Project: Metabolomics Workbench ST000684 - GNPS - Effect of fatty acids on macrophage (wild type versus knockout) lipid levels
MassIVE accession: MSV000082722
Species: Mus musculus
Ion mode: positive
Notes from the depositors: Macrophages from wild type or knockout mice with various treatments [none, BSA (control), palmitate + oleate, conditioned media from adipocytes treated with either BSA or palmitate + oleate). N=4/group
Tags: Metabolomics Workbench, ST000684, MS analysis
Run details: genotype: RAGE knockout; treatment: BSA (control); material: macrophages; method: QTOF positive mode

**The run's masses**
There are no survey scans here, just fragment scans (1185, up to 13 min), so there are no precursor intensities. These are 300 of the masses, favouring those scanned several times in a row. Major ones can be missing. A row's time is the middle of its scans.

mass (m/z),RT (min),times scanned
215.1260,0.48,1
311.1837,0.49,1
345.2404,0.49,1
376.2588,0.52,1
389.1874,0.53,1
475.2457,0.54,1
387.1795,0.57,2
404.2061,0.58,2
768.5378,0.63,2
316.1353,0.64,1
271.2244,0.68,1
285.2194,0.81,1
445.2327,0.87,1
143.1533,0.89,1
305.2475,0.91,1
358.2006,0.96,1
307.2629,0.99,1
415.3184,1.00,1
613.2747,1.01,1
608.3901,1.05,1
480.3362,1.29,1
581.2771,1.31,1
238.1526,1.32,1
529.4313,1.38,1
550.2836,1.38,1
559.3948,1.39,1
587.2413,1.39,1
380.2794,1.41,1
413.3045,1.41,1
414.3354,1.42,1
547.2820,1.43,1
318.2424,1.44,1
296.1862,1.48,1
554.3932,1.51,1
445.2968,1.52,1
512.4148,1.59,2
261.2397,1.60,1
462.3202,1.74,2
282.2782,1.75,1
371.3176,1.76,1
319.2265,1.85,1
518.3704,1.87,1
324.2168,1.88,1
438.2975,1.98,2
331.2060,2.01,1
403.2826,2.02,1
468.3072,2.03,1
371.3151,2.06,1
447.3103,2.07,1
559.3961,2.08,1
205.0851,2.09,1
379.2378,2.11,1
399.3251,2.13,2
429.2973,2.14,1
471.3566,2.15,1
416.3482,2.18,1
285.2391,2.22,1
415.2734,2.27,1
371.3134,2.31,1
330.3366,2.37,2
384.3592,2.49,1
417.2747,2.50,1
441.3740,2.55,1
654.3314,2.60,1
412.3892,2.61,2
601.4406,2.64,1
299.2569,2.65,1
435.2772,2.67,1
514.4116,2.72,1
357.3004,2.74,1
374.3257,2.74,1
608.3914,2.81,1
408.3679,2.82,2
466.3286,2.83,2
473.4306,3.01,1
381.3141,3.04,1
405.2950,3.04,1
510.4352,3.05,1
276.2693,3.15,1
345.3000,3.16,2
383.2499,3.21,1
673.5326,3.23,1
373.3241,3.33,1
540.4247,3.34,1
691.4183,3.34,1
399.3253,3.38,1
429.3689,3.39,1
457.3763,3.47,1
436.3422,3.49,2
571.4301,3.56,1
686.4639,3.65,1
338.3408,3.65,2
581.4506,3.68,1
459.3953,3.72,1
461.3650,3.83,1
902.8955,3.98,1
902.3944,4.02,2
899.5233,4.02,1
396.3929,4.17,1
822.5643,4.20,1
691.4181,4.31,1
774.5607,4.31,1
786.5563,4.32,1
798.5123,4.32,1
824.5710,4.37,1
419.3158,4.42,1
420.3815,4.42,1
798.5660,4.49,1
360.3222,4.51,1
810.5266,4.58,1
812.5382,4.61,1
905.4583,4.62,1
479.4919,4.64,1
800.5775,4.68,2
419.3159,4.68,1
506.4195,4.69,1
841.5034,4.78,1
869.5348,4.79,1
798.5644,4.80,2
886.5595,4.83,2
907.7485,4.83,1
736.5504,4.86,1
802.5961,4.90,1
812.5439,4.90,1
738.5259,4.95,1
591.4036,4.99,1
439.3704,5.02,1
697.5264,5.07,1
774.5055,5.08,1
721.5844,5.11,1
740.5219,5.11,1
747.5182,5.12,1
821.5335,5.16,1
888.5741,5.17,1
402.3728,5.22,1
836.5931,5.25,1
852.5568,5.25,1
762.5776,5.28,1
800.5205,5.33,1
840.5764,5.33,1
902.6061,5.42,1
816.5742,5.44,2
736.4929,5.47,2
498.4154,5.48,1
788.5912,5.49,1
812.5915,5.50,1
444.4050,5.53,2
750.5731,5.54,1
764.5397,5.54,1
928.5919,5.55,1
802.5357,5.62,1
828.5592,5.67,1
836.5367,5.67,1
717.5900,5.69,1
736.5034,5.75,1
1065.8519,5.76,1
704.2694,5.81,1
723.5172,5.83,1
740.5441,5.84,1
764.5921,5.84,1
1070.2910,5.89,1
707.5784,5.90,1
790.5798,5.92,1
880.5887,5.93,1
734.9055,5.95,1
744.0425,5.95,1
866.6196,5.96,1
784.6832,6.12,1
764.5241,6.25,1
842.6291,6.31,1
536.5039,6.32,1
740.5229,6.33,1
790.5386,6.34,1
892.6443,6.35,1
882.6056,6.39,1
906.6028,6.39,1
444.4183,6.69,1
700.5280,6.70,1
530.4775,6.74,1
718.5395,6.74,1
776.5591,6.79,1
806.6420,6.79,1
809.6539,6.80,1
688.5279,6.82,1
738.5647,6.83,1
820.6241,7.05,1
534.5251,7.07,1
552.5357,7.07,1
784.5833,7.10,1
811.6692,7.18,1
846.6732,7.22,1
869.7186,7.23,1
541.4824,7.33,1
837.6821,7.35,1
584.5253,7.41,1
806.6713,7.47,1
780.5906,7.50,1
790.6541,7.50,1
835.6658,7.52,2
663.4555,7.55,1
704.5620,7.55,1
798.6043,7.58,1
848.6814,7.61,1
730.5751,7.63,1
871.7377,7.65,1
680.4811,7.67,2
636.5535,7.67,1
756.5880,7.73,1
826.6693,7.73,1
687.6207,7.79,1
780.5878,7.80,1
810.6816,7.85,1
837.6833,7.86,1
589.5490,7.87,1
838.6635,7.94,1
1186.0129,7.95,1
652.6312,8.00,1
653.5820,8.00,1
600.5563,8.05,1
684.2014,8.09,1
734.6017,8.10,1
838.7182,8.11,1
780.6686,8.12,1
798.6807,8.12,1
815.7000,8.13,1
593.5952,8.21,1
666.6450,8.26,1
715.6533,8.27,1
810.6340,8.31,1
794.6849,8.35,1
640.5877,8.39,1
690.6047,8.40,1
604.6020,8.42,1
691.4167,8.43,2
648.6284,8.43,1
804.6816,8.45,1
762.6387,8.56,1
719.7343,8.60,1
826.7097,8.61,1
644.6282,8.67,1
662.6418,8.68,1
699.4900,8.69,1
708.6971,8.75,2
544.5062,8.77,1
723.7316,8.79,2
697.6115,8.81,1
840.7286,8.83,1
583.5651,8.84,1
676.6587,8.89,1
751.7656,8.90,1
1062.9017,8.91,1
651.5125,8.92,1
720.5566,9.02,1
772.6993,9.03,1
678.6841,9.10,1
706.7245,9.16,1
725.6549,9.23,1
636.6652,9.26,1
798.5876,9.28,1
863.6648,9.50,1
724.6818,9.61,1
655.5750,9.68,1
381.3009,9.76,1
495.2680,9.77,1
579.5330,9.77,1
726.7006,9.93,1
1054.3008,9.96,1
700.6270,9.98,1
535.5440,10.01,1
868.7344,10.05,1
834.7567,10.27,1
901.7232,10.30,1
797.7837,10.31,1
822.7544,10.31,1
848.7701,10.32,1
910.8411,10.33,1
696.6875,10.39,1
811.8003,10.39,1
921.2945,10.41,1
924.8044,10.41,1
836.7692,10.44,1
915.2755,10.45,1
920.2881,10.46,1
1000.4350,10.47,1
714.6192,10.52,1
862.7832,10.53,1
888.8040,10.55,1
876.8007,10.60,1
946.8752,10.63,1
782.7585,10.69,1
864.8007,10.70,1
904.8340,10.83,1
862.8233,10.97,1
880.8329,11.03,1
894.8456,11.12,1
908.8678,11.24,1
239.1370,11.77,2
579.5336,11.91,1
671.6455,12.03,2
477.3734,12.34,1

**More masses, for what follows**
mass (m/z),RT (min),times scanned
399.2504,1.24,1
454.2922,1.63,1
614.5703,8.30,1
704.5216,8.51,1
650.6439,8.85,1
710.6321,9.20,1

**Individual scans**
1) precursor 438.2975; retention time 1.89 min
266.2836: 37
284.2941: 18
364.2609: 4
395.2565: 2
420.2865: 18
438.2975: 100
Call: C21H44NO6P, seen as [M+H]+: LPE O-16:1. Belongs to ether lysophosphatidylethanolamine.
Annotated peaks:
438.2975 precursor
420.2865 C21H43NO5P+
364.2609 C18H39NO4P+
284.2941 C18H38NO+
266.2836 C18H36N+

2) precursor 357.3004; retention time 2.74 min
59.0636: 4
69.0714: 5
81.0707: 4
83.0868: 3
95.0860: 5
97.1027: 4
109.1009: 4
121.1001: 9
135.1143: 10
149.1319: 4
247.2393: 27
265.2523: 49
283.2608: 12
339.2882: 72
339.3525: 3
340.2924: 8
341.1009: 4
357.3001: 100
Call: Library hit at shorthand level: MG 18:1 | C21H40O4 | [M+H]+. Double-bond position and branching are not determined. Class: monoacylglycerol.
Annotated peaks:
357.3001 precursor
339.2882 C21H39O3+
265.2523 C18H33O+
149.1319 C11H17+
121.1001 C9H13+
109.1009 C8H13+
95.0860 C7H11+
81.0707 C6H9+

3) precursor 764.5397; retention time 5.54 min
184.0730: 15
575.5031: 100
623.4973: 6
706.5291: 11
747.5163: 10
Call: Fragments are those of a phosphatidylglycerol (or its isomer BMP). Mass fits PG 34:2, C40H75O10P, as [M+NH4]+. Sum composition; the individual chains are not resolved.
Annotated peaks:
747.5163 C40H76O10P+
623.4973 C34H72O7P+
575.5031 C37H67O4+

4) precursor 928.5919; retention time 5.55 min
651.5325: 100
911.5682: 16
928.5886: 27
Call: Tentatively the lipid PI 40:6 (C49H83O13P, [M+NH4]+). (p = 0.58).
Annotated peaks:
928.5886 precursor
911.5682 C49H84O13P+

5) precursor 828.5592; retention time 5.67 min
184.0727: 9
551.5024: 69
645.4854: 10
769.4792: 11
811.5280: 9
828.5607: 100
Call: PI 32:0, C41H79O13P, [M+NH4]+; phosphatidylinositol by its class-specific fragments. Sum composition; the individual chains are not resolved.
Annotated peaks:
828.5607 precursor
811.5280 C41H80O13P+
645.4854 C36H70O7P+
551.5024 C35H67O4+

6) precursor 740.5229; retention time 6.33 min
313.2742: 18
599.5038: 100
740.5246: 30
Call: phosphatidylethanolamine; PE 36:4; C41H74NO8P; [M+H]+. Sum composition; the individual chains are not resolved.
Annotated peaks:
740.5246 precursor
599.5038 C39H67O4+
313.2742 C19H37O3+

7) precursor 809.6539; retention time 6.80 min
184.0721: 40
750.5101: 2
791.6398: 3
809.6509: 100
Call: Probably SM 42:4;O2, C47H89N2O6P, as [M+H]+. This scan alone may not settle the call. (p = 0.86).
Annotated peaks:
809.6509 precursor
791.6398 C47H88N2O5P+
184.0721 C5H15NO4P+

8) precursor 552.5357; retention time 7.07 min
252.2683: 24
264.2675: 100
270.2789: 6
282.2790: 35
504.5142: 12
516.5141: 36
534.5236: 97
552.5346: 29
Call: [M+H]+ of Cer 18:1;O2/17:0, C35H69NO3 (rule-based lipid annotation).
Annotated peaks:
552.5346 precursor
534.5236 C35H68NO2+
516.5141 C35H66NO+
504.5142 C34H66NO+
282.2790 C18H36NO+
270.2789 C17H36NO+
264.2675 C18H34N+
252.2683 C17H34N+

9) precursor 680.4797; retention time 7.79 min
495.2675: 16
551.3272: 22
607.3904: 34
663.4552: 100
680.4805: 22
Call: Likely Tris(2,4-di-tert-butylphenyl)phosphate, CC(C)(C)c1ccc(OP(=O)(Oc2ccc(C(C)(C)C)cc2C(C)(C)C)Oc2ccc(C(C)(C)C)cc2C(C)(C)C)c(C(C)(C)C)c1 or a close isomer (C42H63O4P, [M+NH4]+). (p = 0.75). Likely class: Organic phosphoric acids and derivatives.
Annotated peaks:
680.4805 precursor
663.4552 C42H64O4P+
607.3904 C38H56O4P+
551.3272 C34H48O4P+
495.2675 C30H40O4P+
Ranked candidates for C42H63O4P [M+NH4]+:
Tris(2,4-di-tert-butylphenyl)phosphate, CC(C)(C)c1ccc(OP(=O)(Oc2ccc(C(C)(C)C)cc2C(C)(C)C)Oc2ccc(C(C)(C)C)cc2C(C)(C)C)c(C(C)(C)C)c1 (0.36)
none of these (0.64)

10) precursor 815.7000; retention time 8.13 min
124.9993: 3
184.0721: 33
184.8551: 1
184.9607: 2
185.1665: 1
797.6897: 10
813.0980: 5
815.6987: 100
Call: Lipid: SM 42:1;O2 (C47H95N2O6P, [M+H]+). Only the total of carbons and double bonds is known.
Annotated peaks:
815.6987 precursor
797.6897 C47H94N2O5P+
184.0721 C5H15NO4P+
124.9993 C2H6O4P+

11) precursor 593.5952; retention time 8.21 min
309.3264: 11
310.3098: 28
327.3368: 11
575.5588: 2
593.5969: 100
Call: Likely CCCCCCCCCCCCCCCCCC(=O)NCCNC(=O)CCCCCCCCCCCCCCCCC or a close isomer (C38H76N2O2, [M+H]+). (p = 0.74). Likely class: Fatty Acyls.
Annotated peaks:
593.5969 precursor
327.3368 C20H43N2O+
310.3098 C20H40NO+
309.3264 C20H41N2+

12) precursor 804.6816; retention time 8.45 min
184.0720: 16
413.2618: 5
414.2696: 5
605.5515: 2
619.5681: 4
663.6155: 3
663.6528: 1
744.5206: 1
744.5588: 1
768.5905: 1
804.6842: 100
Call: [M+H]+ of PC O-38:0, C46H94NO7P (rule-based lipid annotation). Sum composition; the individual chains are not resolved.
Annotated peaks:
804.6842 precursor
184.0720 C5H15NO4P+

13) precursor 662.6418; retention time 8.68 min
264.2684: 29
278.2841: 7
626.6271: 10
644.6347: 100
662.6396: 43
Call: Tentatively the lipid Cer 43:2;O2 (C43H83NO3, [M+H]+). (p = 0.58).
Annotated peaks:
662.6396 precursor
644.6347 C43H82NO2+
278.2841 C19H36N+
264.2684 C18H34N+

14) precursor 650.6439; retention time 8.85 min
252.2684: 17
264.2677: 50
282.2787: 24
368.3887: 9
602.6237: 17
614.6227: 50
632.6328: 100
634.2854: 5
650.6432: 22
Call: Lipid: Cer 18:1;O2/24:0 (C42H83NO3, [M+H]+).
Annotated peaks:
650.6432 precursor
632.6328 C42H82NO2+
614.6227 C42H80NO+
602.6237 C41H80NO+
368.3887 C24H50NO+
282.2787 C18H36NO+
264.2677 C18H34N+
252.2684 C17H34N+

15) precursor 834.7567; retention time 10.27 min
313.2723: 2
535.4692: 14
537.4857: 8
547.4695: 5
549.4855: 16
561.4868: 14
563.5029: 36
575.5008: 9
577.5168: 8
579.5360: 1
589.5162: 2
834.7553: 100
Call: triacylglycerol; TG 49:2; C52H96O6; [M+NH4]+. Only the total of carbons and double bonds is known.
Annotated peaks:
834.7553 precursor
589.5162 C38H69O4+
579.5360 C37H71O4+
577.5168 C37H69O4+
575.5008 C37H67O4+
563.5029 C36H67O4+
561.4868 C36H65O4+
549.4855 C35H65O4+
547.4695 C35H63O4+
537.4857 C34H65O4+
535.4692 C34H63O4+
313.2723 C19H37O3+

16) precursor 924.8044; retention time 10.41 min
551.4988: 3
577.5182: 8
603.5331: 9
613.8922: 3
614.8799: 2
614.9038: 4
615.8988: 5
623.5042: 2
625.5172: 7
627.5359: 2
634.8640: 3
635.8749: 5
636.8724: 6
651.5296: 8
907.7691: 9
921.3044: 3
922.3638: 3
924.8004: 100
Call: triacylglycerol; TG 56:6; C59H102O6; [M+NH4]+. Only the total of carbons and double bonds is known.
Annotated peaks:
924.8004 precursor
907.7691 C59H103O6+
627.5359 C41H71O4+
625.5172 C41H69O4+
623.5042 C41H67O4+
603.5331 C39H71O4+
577.5182 C37H69O4+

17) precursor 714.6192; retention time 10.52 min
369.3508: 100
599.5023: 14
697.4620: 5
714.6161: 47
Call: cholesteryl ester; CE 22:6; C49H76O2; [M+NH4]+.
Annotated peaks:
714.6161 precursor
599.5023 C42H65NO+•
369.3508 C27H45+

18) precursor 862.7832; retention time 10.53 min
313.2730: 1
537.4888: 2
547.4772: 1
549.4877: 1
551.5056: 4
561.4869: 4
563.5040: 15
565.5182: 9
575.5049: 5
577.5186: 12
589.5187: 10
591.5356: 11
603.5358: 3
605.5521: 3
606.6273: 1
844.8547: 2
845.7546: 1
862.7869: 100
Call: Level 3: TG 51:2 | C54H100O6 | [M+NH4]+.
Annotated peaks:
862.7869 precursor
845.7546 C54H101O6+
605.5521 C39H73O4+
603.5358 C39H71O4+
591.5356 C38H71O4+
589.5187 C38H69O4+
577.5186 C37H69O4+
575.5049 C37H67O4+
565.5182 C36H69O4+
563.5040 C36H67O4+
561.4869 C36H65O4+
551.5056 C35H67O4+
549.4877 C35H65O4+
537.4888 C34H65O4+
313.2730 C19H37O3+

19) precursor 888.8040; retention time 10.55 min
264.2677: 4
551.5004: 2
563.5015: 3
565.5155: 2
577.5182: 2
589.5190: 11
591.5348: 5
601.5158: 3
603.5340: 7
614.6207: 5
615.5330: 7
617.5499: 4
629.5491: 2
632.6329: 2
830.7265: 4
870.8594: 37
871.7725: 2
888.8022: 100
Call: Lipid: TG 53:3 (C56H102O6, [M+NH4]+).
Annotated peaks:
888.8022 precursor
871.7725 C56H103O6+
830.7265 C52H96NO6+
632.6329 C42H82NO2+
629.5491 C41H73O4+
617.5499 C40H73O4+
615.5330 C40H71O4+
614.6207 C42H80NO+
603.5340 C39H71O4+
601.5158 C39H69O4+
591.5348 C38H71O4+
589.5190 C38H69O4+
577.5182 C37H69O4+
565.5155 C36H69O4+
563.5015 C36H67O4+
551.5004 C35H67O4+
264.2677 C18H34N+

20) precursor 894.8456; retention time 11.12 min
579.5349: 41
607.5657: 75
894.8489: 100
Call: Level 3: TG 53:0 | C56H108O6 | [M+NH4]+.
Annotated peaks:
894.8489 precursor
607.5657 C39H75O4+
579.5349 C37H71O4+

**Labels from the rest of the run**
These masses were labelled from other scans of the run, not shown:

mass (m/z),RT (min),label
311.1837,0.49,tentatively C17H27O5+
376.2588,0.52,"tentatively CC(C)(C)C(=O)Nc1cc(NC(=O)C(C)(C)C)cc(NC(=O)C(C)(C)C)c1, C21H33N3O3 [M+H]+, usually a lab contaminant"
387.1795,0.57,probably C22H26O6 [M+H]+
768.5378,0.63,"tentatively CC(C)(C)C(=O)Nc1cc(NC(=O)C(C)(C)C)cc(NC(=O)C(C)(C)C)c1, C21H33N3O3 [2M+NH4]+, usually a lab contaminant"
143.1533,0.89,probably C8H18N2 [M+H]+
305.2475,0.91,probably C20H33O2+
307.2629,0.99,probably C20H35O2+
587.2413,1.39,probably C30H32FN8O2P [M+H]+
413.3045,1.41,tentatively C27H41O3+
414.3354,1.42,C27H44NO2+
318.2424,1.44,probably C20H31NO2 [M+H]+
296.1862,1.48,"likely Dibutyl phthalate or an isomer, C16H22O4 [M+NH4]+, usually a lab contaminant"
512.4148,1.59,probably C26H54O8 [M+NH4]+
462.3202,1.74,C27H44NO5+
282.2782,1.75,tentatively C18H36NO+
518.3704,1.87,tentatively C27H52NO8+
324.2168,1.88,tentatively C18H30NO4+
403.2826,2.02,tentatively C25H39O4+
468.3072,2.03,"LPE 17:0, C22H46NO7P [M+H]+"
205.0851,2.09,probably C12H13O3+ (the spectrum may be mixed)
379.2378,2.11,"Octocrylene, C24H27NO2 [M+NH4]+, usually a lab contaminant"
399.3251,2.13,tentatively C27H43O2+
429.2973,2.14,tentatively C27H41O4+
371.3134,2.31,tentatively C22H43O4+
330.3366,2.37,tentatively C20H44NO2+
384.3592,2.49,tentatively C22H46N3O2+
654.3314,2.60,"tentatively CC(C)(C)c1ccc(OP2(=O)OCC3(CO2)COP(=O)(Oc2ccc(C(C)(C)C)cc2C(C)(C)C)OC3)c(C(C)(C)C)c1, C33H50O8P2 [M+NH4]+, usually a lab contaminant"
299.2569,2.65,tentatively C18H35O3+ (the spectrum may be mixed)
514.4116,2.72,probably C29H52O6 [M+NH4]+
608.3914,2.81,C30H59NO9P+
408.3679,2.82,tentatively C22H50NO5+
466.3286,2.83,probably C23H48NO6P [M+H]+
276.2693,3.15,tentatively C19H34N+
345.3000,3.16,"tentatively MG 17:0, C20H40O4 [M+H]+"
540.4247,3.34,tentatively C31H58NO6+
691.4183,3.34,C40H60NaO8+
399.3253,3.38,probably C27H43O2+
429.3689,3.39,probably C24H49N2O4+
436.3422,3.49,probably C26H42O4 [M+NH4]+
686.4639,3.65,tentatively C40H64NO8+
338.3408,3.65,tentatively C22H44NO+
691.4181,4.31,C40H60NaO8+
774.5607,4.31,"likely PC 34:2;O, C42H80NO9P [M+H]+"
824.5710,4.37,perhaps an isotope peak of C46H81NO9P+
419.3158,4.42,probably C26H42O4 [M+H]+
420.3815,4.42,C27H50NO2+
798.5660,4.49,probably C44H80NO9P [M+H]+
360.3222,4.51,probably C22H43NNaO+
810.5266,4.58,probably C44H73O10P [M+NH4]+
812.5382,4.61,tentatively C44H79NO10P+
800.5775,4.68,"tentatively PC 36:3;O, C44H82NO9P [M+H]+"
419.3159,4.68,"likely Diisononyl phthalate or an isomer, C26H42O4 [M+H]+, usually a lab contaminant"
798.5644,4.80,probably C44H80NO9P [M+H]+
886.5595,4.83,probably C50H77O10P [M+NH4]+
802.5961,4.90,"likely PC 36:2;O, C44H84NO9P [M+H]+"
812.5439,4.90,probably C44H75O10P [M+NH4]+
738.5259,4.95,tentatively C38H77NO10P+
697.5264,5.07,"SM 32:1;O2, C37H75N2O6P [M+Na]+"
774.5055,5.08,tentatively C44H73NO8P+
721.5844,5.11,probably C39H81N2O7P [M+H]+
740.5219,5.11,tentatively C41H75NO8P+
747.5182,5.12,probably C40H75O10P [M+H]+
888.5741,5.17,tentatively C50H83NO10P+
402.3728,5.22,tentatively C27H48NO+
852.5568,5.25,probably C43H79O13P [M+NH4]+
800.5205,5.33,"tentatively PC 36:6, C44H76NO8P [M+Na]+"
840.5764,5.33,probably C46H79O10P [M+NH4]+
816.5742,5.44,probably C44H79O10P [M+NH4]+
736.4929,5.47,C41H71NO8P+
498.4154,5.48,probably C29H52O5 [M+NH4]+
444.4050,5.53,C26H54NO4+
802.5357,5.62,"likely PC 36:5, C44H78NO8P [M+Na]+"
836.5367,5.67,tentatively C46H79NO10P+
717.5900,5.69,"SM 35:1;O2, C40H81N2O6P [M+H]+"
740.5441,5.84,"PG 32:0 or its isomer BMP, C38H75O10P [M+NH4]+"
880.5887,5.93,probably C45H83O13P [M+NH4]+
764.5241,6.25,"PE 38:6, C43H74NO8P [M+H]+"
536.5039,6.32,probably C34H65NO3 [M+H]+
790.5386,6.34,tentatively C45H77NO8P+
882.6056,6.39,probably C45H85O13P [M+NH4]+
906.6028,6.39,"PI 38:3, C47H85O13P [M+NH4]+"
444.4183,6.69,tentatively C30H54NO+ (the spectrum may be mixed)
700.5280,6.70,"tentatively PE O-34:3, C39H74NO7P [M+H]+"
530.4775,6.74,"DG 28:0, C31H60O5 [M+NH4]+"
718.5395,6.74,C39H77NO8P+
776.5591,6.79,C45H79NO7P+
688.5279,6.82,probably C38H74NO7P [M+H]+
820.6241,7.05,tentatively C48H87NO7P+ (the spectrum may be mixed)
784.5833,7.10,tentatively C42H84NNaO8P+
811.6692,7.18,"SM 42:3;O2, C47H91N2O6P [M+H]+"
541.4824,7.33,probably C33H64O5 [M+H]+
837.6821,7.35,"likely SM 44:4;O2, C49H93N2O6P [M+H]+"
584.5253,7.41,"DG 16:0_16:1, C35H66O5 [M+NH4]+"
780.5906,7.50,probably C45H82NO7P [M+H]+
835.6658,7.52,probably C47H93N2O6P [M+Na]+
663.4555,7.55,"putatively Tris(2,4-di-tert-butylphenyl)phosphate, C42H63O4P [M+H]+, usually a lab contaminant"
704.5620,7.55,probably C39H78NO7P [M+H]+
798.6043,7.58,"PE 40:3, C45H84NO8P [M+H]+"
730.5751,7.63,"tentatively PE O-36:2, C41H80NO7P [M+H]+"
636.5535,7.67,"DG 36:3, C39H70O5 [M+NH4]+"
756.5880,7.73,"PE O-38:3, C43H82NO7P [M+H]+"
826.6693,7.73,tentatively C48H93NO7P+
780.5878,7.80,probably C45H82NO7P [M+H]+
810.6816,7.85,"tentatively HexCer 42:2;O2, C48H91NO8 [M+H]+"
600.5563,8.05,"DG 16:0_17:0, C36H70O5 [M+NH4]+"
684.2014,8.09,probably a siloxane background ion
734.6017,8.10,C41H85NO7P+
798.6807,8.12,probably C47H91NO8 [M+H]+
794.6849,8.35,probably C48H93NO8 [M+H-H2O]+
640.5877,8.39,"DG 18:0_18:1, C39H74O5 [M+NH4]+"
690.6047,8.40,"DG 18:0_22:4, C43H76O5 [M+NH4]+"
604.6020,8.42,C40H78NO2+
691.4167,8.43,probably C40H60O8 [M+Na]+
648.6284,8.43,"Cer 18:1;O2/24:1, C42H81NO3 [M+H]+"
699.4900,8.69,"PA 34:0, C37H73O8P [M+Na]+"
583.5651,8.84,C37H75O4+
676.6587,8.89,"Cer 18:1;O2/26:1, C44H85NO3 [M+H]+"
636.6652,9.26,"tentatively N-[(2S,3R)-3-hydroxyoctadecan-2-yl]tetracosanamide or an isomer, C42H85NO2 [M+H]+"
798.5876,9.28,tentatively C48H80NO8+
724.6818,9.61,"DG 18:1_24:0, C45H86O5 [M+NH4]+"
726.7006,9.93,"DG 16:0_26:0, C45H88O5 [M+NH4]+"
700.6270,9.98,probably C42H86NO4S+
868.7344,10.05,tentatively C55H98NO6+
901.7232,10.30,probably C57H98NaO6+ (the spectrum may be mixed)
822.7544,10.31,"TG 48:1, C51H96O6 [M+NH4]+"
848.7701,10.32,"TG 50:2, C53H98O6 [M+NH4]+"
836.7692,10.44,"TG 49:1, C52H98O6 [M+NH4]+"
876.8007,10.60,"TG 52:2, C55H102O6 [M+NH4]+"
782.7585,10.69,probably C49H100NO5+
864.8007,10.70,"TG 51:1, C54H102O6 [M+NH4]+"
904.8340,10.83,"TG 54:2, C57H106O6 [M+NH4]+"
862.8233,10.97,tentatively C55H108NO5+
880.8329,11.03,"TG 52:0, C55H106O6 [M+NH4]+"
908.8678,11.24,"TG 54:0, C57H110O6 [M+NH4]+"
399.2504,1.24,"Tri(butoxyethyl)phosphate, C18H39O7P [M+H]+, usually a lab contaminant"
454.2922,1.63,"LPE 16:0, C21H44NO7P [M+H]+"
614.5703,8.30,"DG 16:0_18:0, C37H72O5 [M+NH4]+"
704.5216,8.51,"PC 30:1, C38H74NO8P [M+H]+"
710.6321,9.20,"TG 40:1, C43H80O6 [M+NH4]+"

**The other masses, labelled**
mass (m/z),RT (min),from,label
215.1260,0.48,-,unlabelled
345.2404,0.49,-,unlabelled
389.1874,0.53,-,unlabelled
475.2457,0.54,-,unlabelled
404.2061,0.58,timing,probably [M+NH4]+ of the molecule that gives 387.1795 (C22H26O6)
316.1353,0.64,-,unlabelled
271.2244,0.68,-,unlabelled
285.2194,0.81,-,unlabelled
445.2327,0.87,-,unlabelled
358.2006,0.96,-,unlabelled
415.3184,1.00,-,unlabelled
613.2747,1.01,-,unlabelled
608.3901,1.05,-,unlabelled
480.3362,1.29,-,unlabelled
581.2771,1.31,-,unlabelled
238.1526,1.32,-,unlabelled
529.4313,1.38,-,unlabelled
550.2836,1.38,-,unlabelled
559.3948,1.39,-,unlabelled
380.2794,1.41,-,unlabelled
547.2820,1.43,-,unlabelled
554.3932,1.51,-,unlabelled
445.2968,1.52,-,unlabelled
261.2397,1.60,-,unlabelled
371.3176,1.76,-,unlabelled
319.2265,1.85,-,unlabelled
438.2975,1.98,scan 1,"putatively LPE O-16:1, C21H44NO6P [M+H]+"
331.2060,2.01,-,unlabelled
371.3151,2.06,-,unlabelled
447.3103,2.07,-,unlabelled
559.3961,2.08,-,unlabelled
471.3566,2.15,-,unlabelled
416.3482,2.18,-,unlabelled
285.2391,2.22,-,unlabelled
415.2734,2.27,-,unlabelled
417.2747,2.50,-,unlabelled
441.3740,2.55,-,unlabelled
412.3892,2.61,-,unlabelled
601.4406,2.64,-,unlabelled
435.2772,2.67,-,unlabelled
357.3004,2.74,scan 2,"putatively MG 18:1, C21H40O4 [M+H]+"
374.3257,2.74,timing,probably [M+NH4]+ of the molecule that gives 357.3004 (putatively MG 18:1)
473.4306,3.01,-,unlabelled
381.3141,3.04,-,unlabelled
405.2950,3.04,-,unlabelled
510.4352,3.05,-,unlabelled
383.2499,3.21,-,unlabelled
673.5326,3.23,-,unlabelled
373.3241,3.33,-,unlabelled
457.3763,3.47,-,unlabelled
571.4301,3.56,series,"probably a PEG-type polymer or detergent, in a series 44.026 Da apart in neutral mass"
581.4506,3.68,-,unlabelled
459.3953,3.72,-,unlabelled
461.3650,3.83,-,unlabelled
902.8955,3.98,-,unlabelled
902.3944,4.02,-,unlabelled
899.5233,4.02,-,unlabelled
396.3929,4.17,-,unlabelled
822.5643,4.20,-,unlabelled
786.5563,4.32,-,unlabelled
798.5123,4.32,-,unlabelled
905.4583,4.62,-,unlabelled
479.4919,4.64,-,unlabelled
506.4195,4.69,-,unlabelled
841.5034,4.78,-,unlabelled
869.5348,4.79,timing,probably [M+H]+ of the molecule that gives 886.5595 (C50H77O10P)
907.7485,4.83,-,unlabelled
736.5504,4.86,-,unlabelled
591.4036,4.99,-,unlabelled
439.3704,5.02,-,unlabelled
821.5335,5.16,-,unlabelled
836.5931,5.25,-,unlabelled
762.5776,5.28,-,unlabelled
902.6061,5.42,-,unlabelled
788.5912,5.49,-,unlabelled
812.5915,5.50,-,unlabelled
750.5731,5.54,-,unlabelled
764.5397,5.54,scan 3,"PG 34:2 or its isomer BMP, C40H75O10P [M+NH4]+"
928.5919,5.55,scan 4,"tentatively PI 40:6, C49H83O13P [M+NH4]+"
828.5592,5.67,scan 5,"PI 32:0, C41H79O13P [M+NH4]+"
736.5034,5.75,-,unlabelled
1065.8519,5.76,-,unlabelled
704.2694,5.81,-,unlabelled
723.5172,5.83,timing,probably [M+H]+ of the molecule that gives 740.5441 (PG 32:0 or its isomer BMP)
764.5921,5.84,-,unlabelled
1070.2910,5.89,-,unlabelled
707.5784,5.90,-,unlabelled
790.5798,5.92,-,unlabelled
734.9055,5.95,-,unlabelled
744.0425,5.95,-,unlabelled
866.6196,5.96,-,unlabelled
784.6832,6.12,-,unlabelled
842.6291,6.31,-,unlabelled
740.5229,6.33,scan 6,"PE 36:4, C41H74NO8P [M+H]+"
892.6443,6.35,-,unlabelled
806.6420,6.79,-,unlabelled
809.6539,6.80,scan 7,"likely SM 42:4;O2, C47H89N2O6P [M+H]+"
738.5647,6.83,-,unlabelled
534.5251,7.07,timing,probably [M+H-H2O]+ of the molecule that gives 552.5357 (Cer 18:1;O2/17:0)
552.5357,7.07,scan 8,"Cer 18:1;O2/17:0, C35H69NO3 [M+H]+"
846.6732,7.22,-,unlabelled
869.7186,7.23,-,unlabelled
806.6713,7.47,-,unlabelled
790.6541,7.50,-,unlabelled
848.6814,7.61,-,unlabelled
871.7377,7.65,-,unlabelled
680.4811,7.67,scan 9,"likely Tris(2,4-di-tert-butylphenyl)phosphate or an isomer, C42H63O4P [M+NH4]+, usually a lab contaminant"
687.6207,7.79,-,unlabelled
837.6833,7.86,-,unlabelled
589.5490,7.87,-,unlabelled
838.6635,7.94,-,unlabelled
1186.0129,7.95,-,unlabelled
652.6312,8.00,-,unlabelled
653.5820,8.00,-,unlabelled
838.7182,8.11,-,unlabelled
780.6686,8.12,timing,probably [M+H-H2O]+ of the molecule that gives 798.6807 (C47H91NO8)
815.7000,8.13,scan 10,"SM 42:1;O2, C47H95N2O6P [M+H]+"
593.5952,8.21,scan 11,"likely CCCCCCCCCCCCCCCCCC(=O)NCCNC(=O)CCCCCCCCCCCCCCCCC or an isomer, C38H76N2O2 [M+H]+, usually a lab contaminant"
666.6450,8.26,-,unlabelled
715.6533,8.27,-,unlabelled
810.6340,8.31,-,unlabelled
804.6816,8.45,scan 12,"PC O-38:0, C46H94NO7P [M+H]+"
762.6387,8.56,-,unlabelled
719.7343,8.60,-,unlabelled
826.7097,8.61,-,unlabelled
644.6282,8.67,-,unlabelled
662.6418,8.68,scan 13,"tentatively Cer 43:2;O2, C43H83NO3 [M+H]+"
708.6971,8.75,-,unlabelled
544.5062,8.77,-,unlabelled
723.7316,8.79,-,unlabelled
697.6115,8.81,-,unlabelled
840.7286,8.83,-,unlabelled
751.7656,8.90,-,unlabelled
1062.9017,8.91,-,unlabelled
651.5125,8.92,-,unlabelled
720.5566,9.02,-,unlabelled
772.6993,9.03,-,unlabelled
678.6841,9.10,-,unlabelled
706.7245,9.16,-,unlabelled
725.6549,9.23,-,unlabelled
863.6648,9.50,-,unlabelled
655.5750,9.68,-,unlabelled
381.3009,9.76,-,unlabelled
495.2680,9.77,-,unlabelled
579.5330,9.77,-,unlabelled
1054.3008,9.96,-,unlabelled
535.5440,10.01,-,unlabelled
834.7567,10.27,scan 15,"TG 49:2, C52H96O6 [M+NH4]+"
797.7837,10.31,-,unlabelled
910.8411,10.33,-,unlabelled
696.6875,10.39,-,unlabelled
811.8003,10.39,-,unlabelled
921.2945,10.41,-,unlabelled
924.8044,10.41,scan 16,"TG 56:6, C59H102O6 [M+NH4]+"
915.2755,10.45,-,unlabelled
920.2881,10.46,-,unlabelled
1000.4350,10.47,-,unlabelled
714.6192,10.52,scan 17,"CE 22:6, C49H76O2 [M+NH4]+"
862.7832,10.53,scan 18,"TG 51:2, C54H100O6 [M+NH4]+"
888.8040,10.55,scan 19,"TG 53:3, C56H102O6 [M+NH4]+"
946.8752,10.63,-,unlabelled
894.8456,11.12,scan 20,"TG 53:0, C56H108O6 [M+NH4]+"
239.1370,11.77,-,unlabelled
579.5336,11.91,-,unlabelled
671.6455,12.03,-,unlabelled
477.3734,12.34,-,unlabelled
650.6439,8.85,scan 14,"Cer 18:1;O2/24:0, C42H83NO3 [M+H]+"

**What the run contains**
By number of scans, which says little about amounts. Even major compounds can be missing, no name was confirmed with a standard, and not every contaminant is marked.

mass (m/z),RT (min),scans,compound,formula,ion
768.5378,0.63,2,"tentatively CC(C)(C)C(=O)Nc1cc(NC(=O)C(C)(C)C)cc(NC(=O)C(C)(C)C)c1, usually a lab contaminant",C21H33N3O3,[2M+NH4]+
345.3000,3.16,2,tentatively MG 17:0,C20H40O4,[M+H]+
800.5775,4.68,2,tentatively PC 36:3;O,C44H82NO9P,[M+H]+
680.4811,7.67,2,"likely Tris(2,4-di-tert-butylphenyl)phosphate or an isomer, usually a lab contaminant",C42H63O4P,[M+NH4]+
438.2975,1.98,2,putatively LPE O-16:1,C21H44NO6P,[M+H]+
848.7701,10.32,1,TG 50:2,C53H98O6,[M+NH4]+
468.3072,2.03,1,LPE 17:0,C22H46NO7P,[M+H]+
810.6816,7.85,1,tentatively HexCer 42:2;O2,C48H91NO8,[M+H]+
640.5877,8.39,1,DG 18:0_18:1,C39H74O5,[M+NH4]+
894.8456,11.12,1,TG 53:0,C56H108O6,[M+NH4]+
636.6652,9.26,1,"tentatively N-[(2S,3R)-3-hydroxyoctadecan-2-yl]tetracosanamide or an isomer",C42H85NO2,[M+H]+
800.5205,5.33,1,tentatively PC 36:6,C44H76NO8P,[M+Na]+
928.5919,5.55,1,tentatively PI 40:6,C49H83O13P,[M+NH4]+
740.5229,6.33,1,PE 36:4,C41H74NO8P,[M+H]+
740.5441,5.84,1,PG 32:0 or its isomer BMP,C38H75O10P,[M+NH4]+
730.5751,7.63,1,tentatively PE O-36:2,C41H80NO7P,[M+H]+
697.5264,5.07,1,SM 32:1;O2,C37H75N2O6P,[M+Na]+
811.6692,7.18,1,SM 42:3;O2,C47H91N2O6P,[M+H]+
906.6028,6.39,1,PI 38:3,C47H85O13P,[M+NH4]+
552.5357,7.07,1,Cer 18:1;O2/17:0,C35H69NO3,[M+H]+
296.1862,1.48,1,"likely Dibutyl phthalate or an isomer, usually a lab contaminant",C16H22O4,[M+NH4]+
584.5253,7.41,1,DG 16:0_16:1,C35H66O5,[M+NH4]+
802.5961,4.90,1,likely PC 36:2;O,C44H84NO9P,[M+H]+
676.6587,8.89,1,Cer 18:1;O2/26:1,C44H85NO3,[M+H]+
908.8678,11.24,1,TG 54:0,C57H110O6,[M+NH4]+
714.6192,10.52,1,CE 22:6,C49H76O2,[M+NH4]+
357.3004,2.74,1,putatively MG 18:1,C21H40O4,[M+H]+
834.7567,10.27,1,TG 49:2,C52H96O6,[M+NH4]+
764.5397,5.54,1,PG 34:2 or its isomer BMP,C40H75O10P,[M+NH4]+
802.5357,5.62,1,likely PC 36:5,C44H78NO8P,[M+Na]+
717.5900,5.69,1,SM 35:1;O2,C40H81N2O6P,[M+H]+
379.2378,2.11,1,"Octocrylene, usually a lab contaminant",C24H27NO2,[M+NH4]+
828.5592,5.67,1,PI 32:0,C41H79O13P,[M+NH4]+
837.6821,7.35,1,likely SM 44:4;O2,C49H93N2O6P,[M+H]+
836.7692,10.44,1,TG 49:1,C52H98O6,[M+NH4]+
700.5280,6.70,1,tentatively PE O-34:3,C39H74NO7P,[M+H]+
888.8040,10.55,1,TG 53:3,C56H102O6,[M+NH4]+
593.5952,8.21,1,"likely CCCCCCCCCCCCCCCCCC(=O)NCCNC(=O)CCCCCCCCCCCCCCCCC or an isomer, usually a lab contaminant",C38H76N2O2,[M+H]+
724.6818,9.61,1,DG 18:1_24:0,C45H86O5,[M+NH4]+
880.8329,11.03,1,TG 52:0,C55H106O6,[M+NH4]+
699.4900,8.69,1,PA 34:0,C37H73O8P,[M+Na]+
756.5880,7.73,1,PE O-38:3,C43H82NO7P,[M+H]+
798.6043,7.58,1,PE 40:3,C45H84NO8P,[M+H]+
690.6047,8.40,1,DG 18:0_22:4,C43H76O5,[M+NH4]+
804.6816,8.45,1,PC O-38:0,C46H94NO7P,[M+H]+
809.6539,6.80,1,likely SM 42:4;O2,C47H89N2O6P,[M+H]+
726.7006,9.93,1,DG 16:0_26:0,C45H88O5,[M+NH4]+
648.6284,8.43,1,Cer 18:1;O2/24:1,C42H81NO3,[M+H]+
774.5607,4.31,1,likely PC 34:2;O,C42H80NO9P,[M+H]+
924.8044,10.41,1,TG 56:6,C59H102O6,[M+NH4]+
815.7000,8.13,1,SM 42:1;O2,C47H95N2O6P,[M+H]+
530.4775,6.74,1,DG 28:0,C31H60O5,[M+NH4]+
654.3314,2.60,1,"tentatively CC(C)(C)c1ccc(OP2(=O)OCC3(CO2)COP(=O)(Oc2ccc(C(C)(C)C)cc2C(C)(C)C)OC3)c(C(C)(C)C)c1, usually a lab contaminant",C33H50O8P2,[M+NH4]+
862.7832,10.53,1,TG 51:2,C54H100O6,[M+NH4]+
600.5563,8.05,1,DG 16:0_17:0,C36H70O5,[M+NH4]+
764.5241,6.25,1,PE 38:6,C43H74NO8P,[M+H]+
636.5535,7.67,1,DG 36:3,C39H70O5,[M+NH4]+
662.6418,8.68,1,tentatively Cer 43:2;O2,C43H83NO3,[M+H]+
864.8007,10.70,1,TG 51:1,C54H102O6,[M+NH4]+
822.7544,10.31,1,TG 48:1,C51H96O6,[M+NH4]+
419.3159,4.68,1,"likely Diisononyl phthalate or an isomer, usually a lab contaminant",C26H42O4,[M+H]+
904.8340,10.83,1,TG 54:2,C57H106O6,[M+NH4]+
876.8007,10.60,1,TG 52:2,C55H102O6,[M+NH4]+
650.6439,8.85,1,Cer 18:1;O2/24:0,C42H83NO3,[M+H]+
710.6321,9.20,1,TG 40:1,C43H80O6,[M+NH4]+
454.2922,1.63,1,LPE 16:0,C21H44NO7P,[M+H]+
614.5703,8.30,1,DG 16:0_18:0,C37H72O5,[M+NH4]+
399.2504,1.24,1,"Tri(butoxyethyl)phosphate, usually a lab contaminant",C18H39O7P,[M+H]+
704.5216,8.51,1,PC 30:1,C38H74NO8P,[M+H]+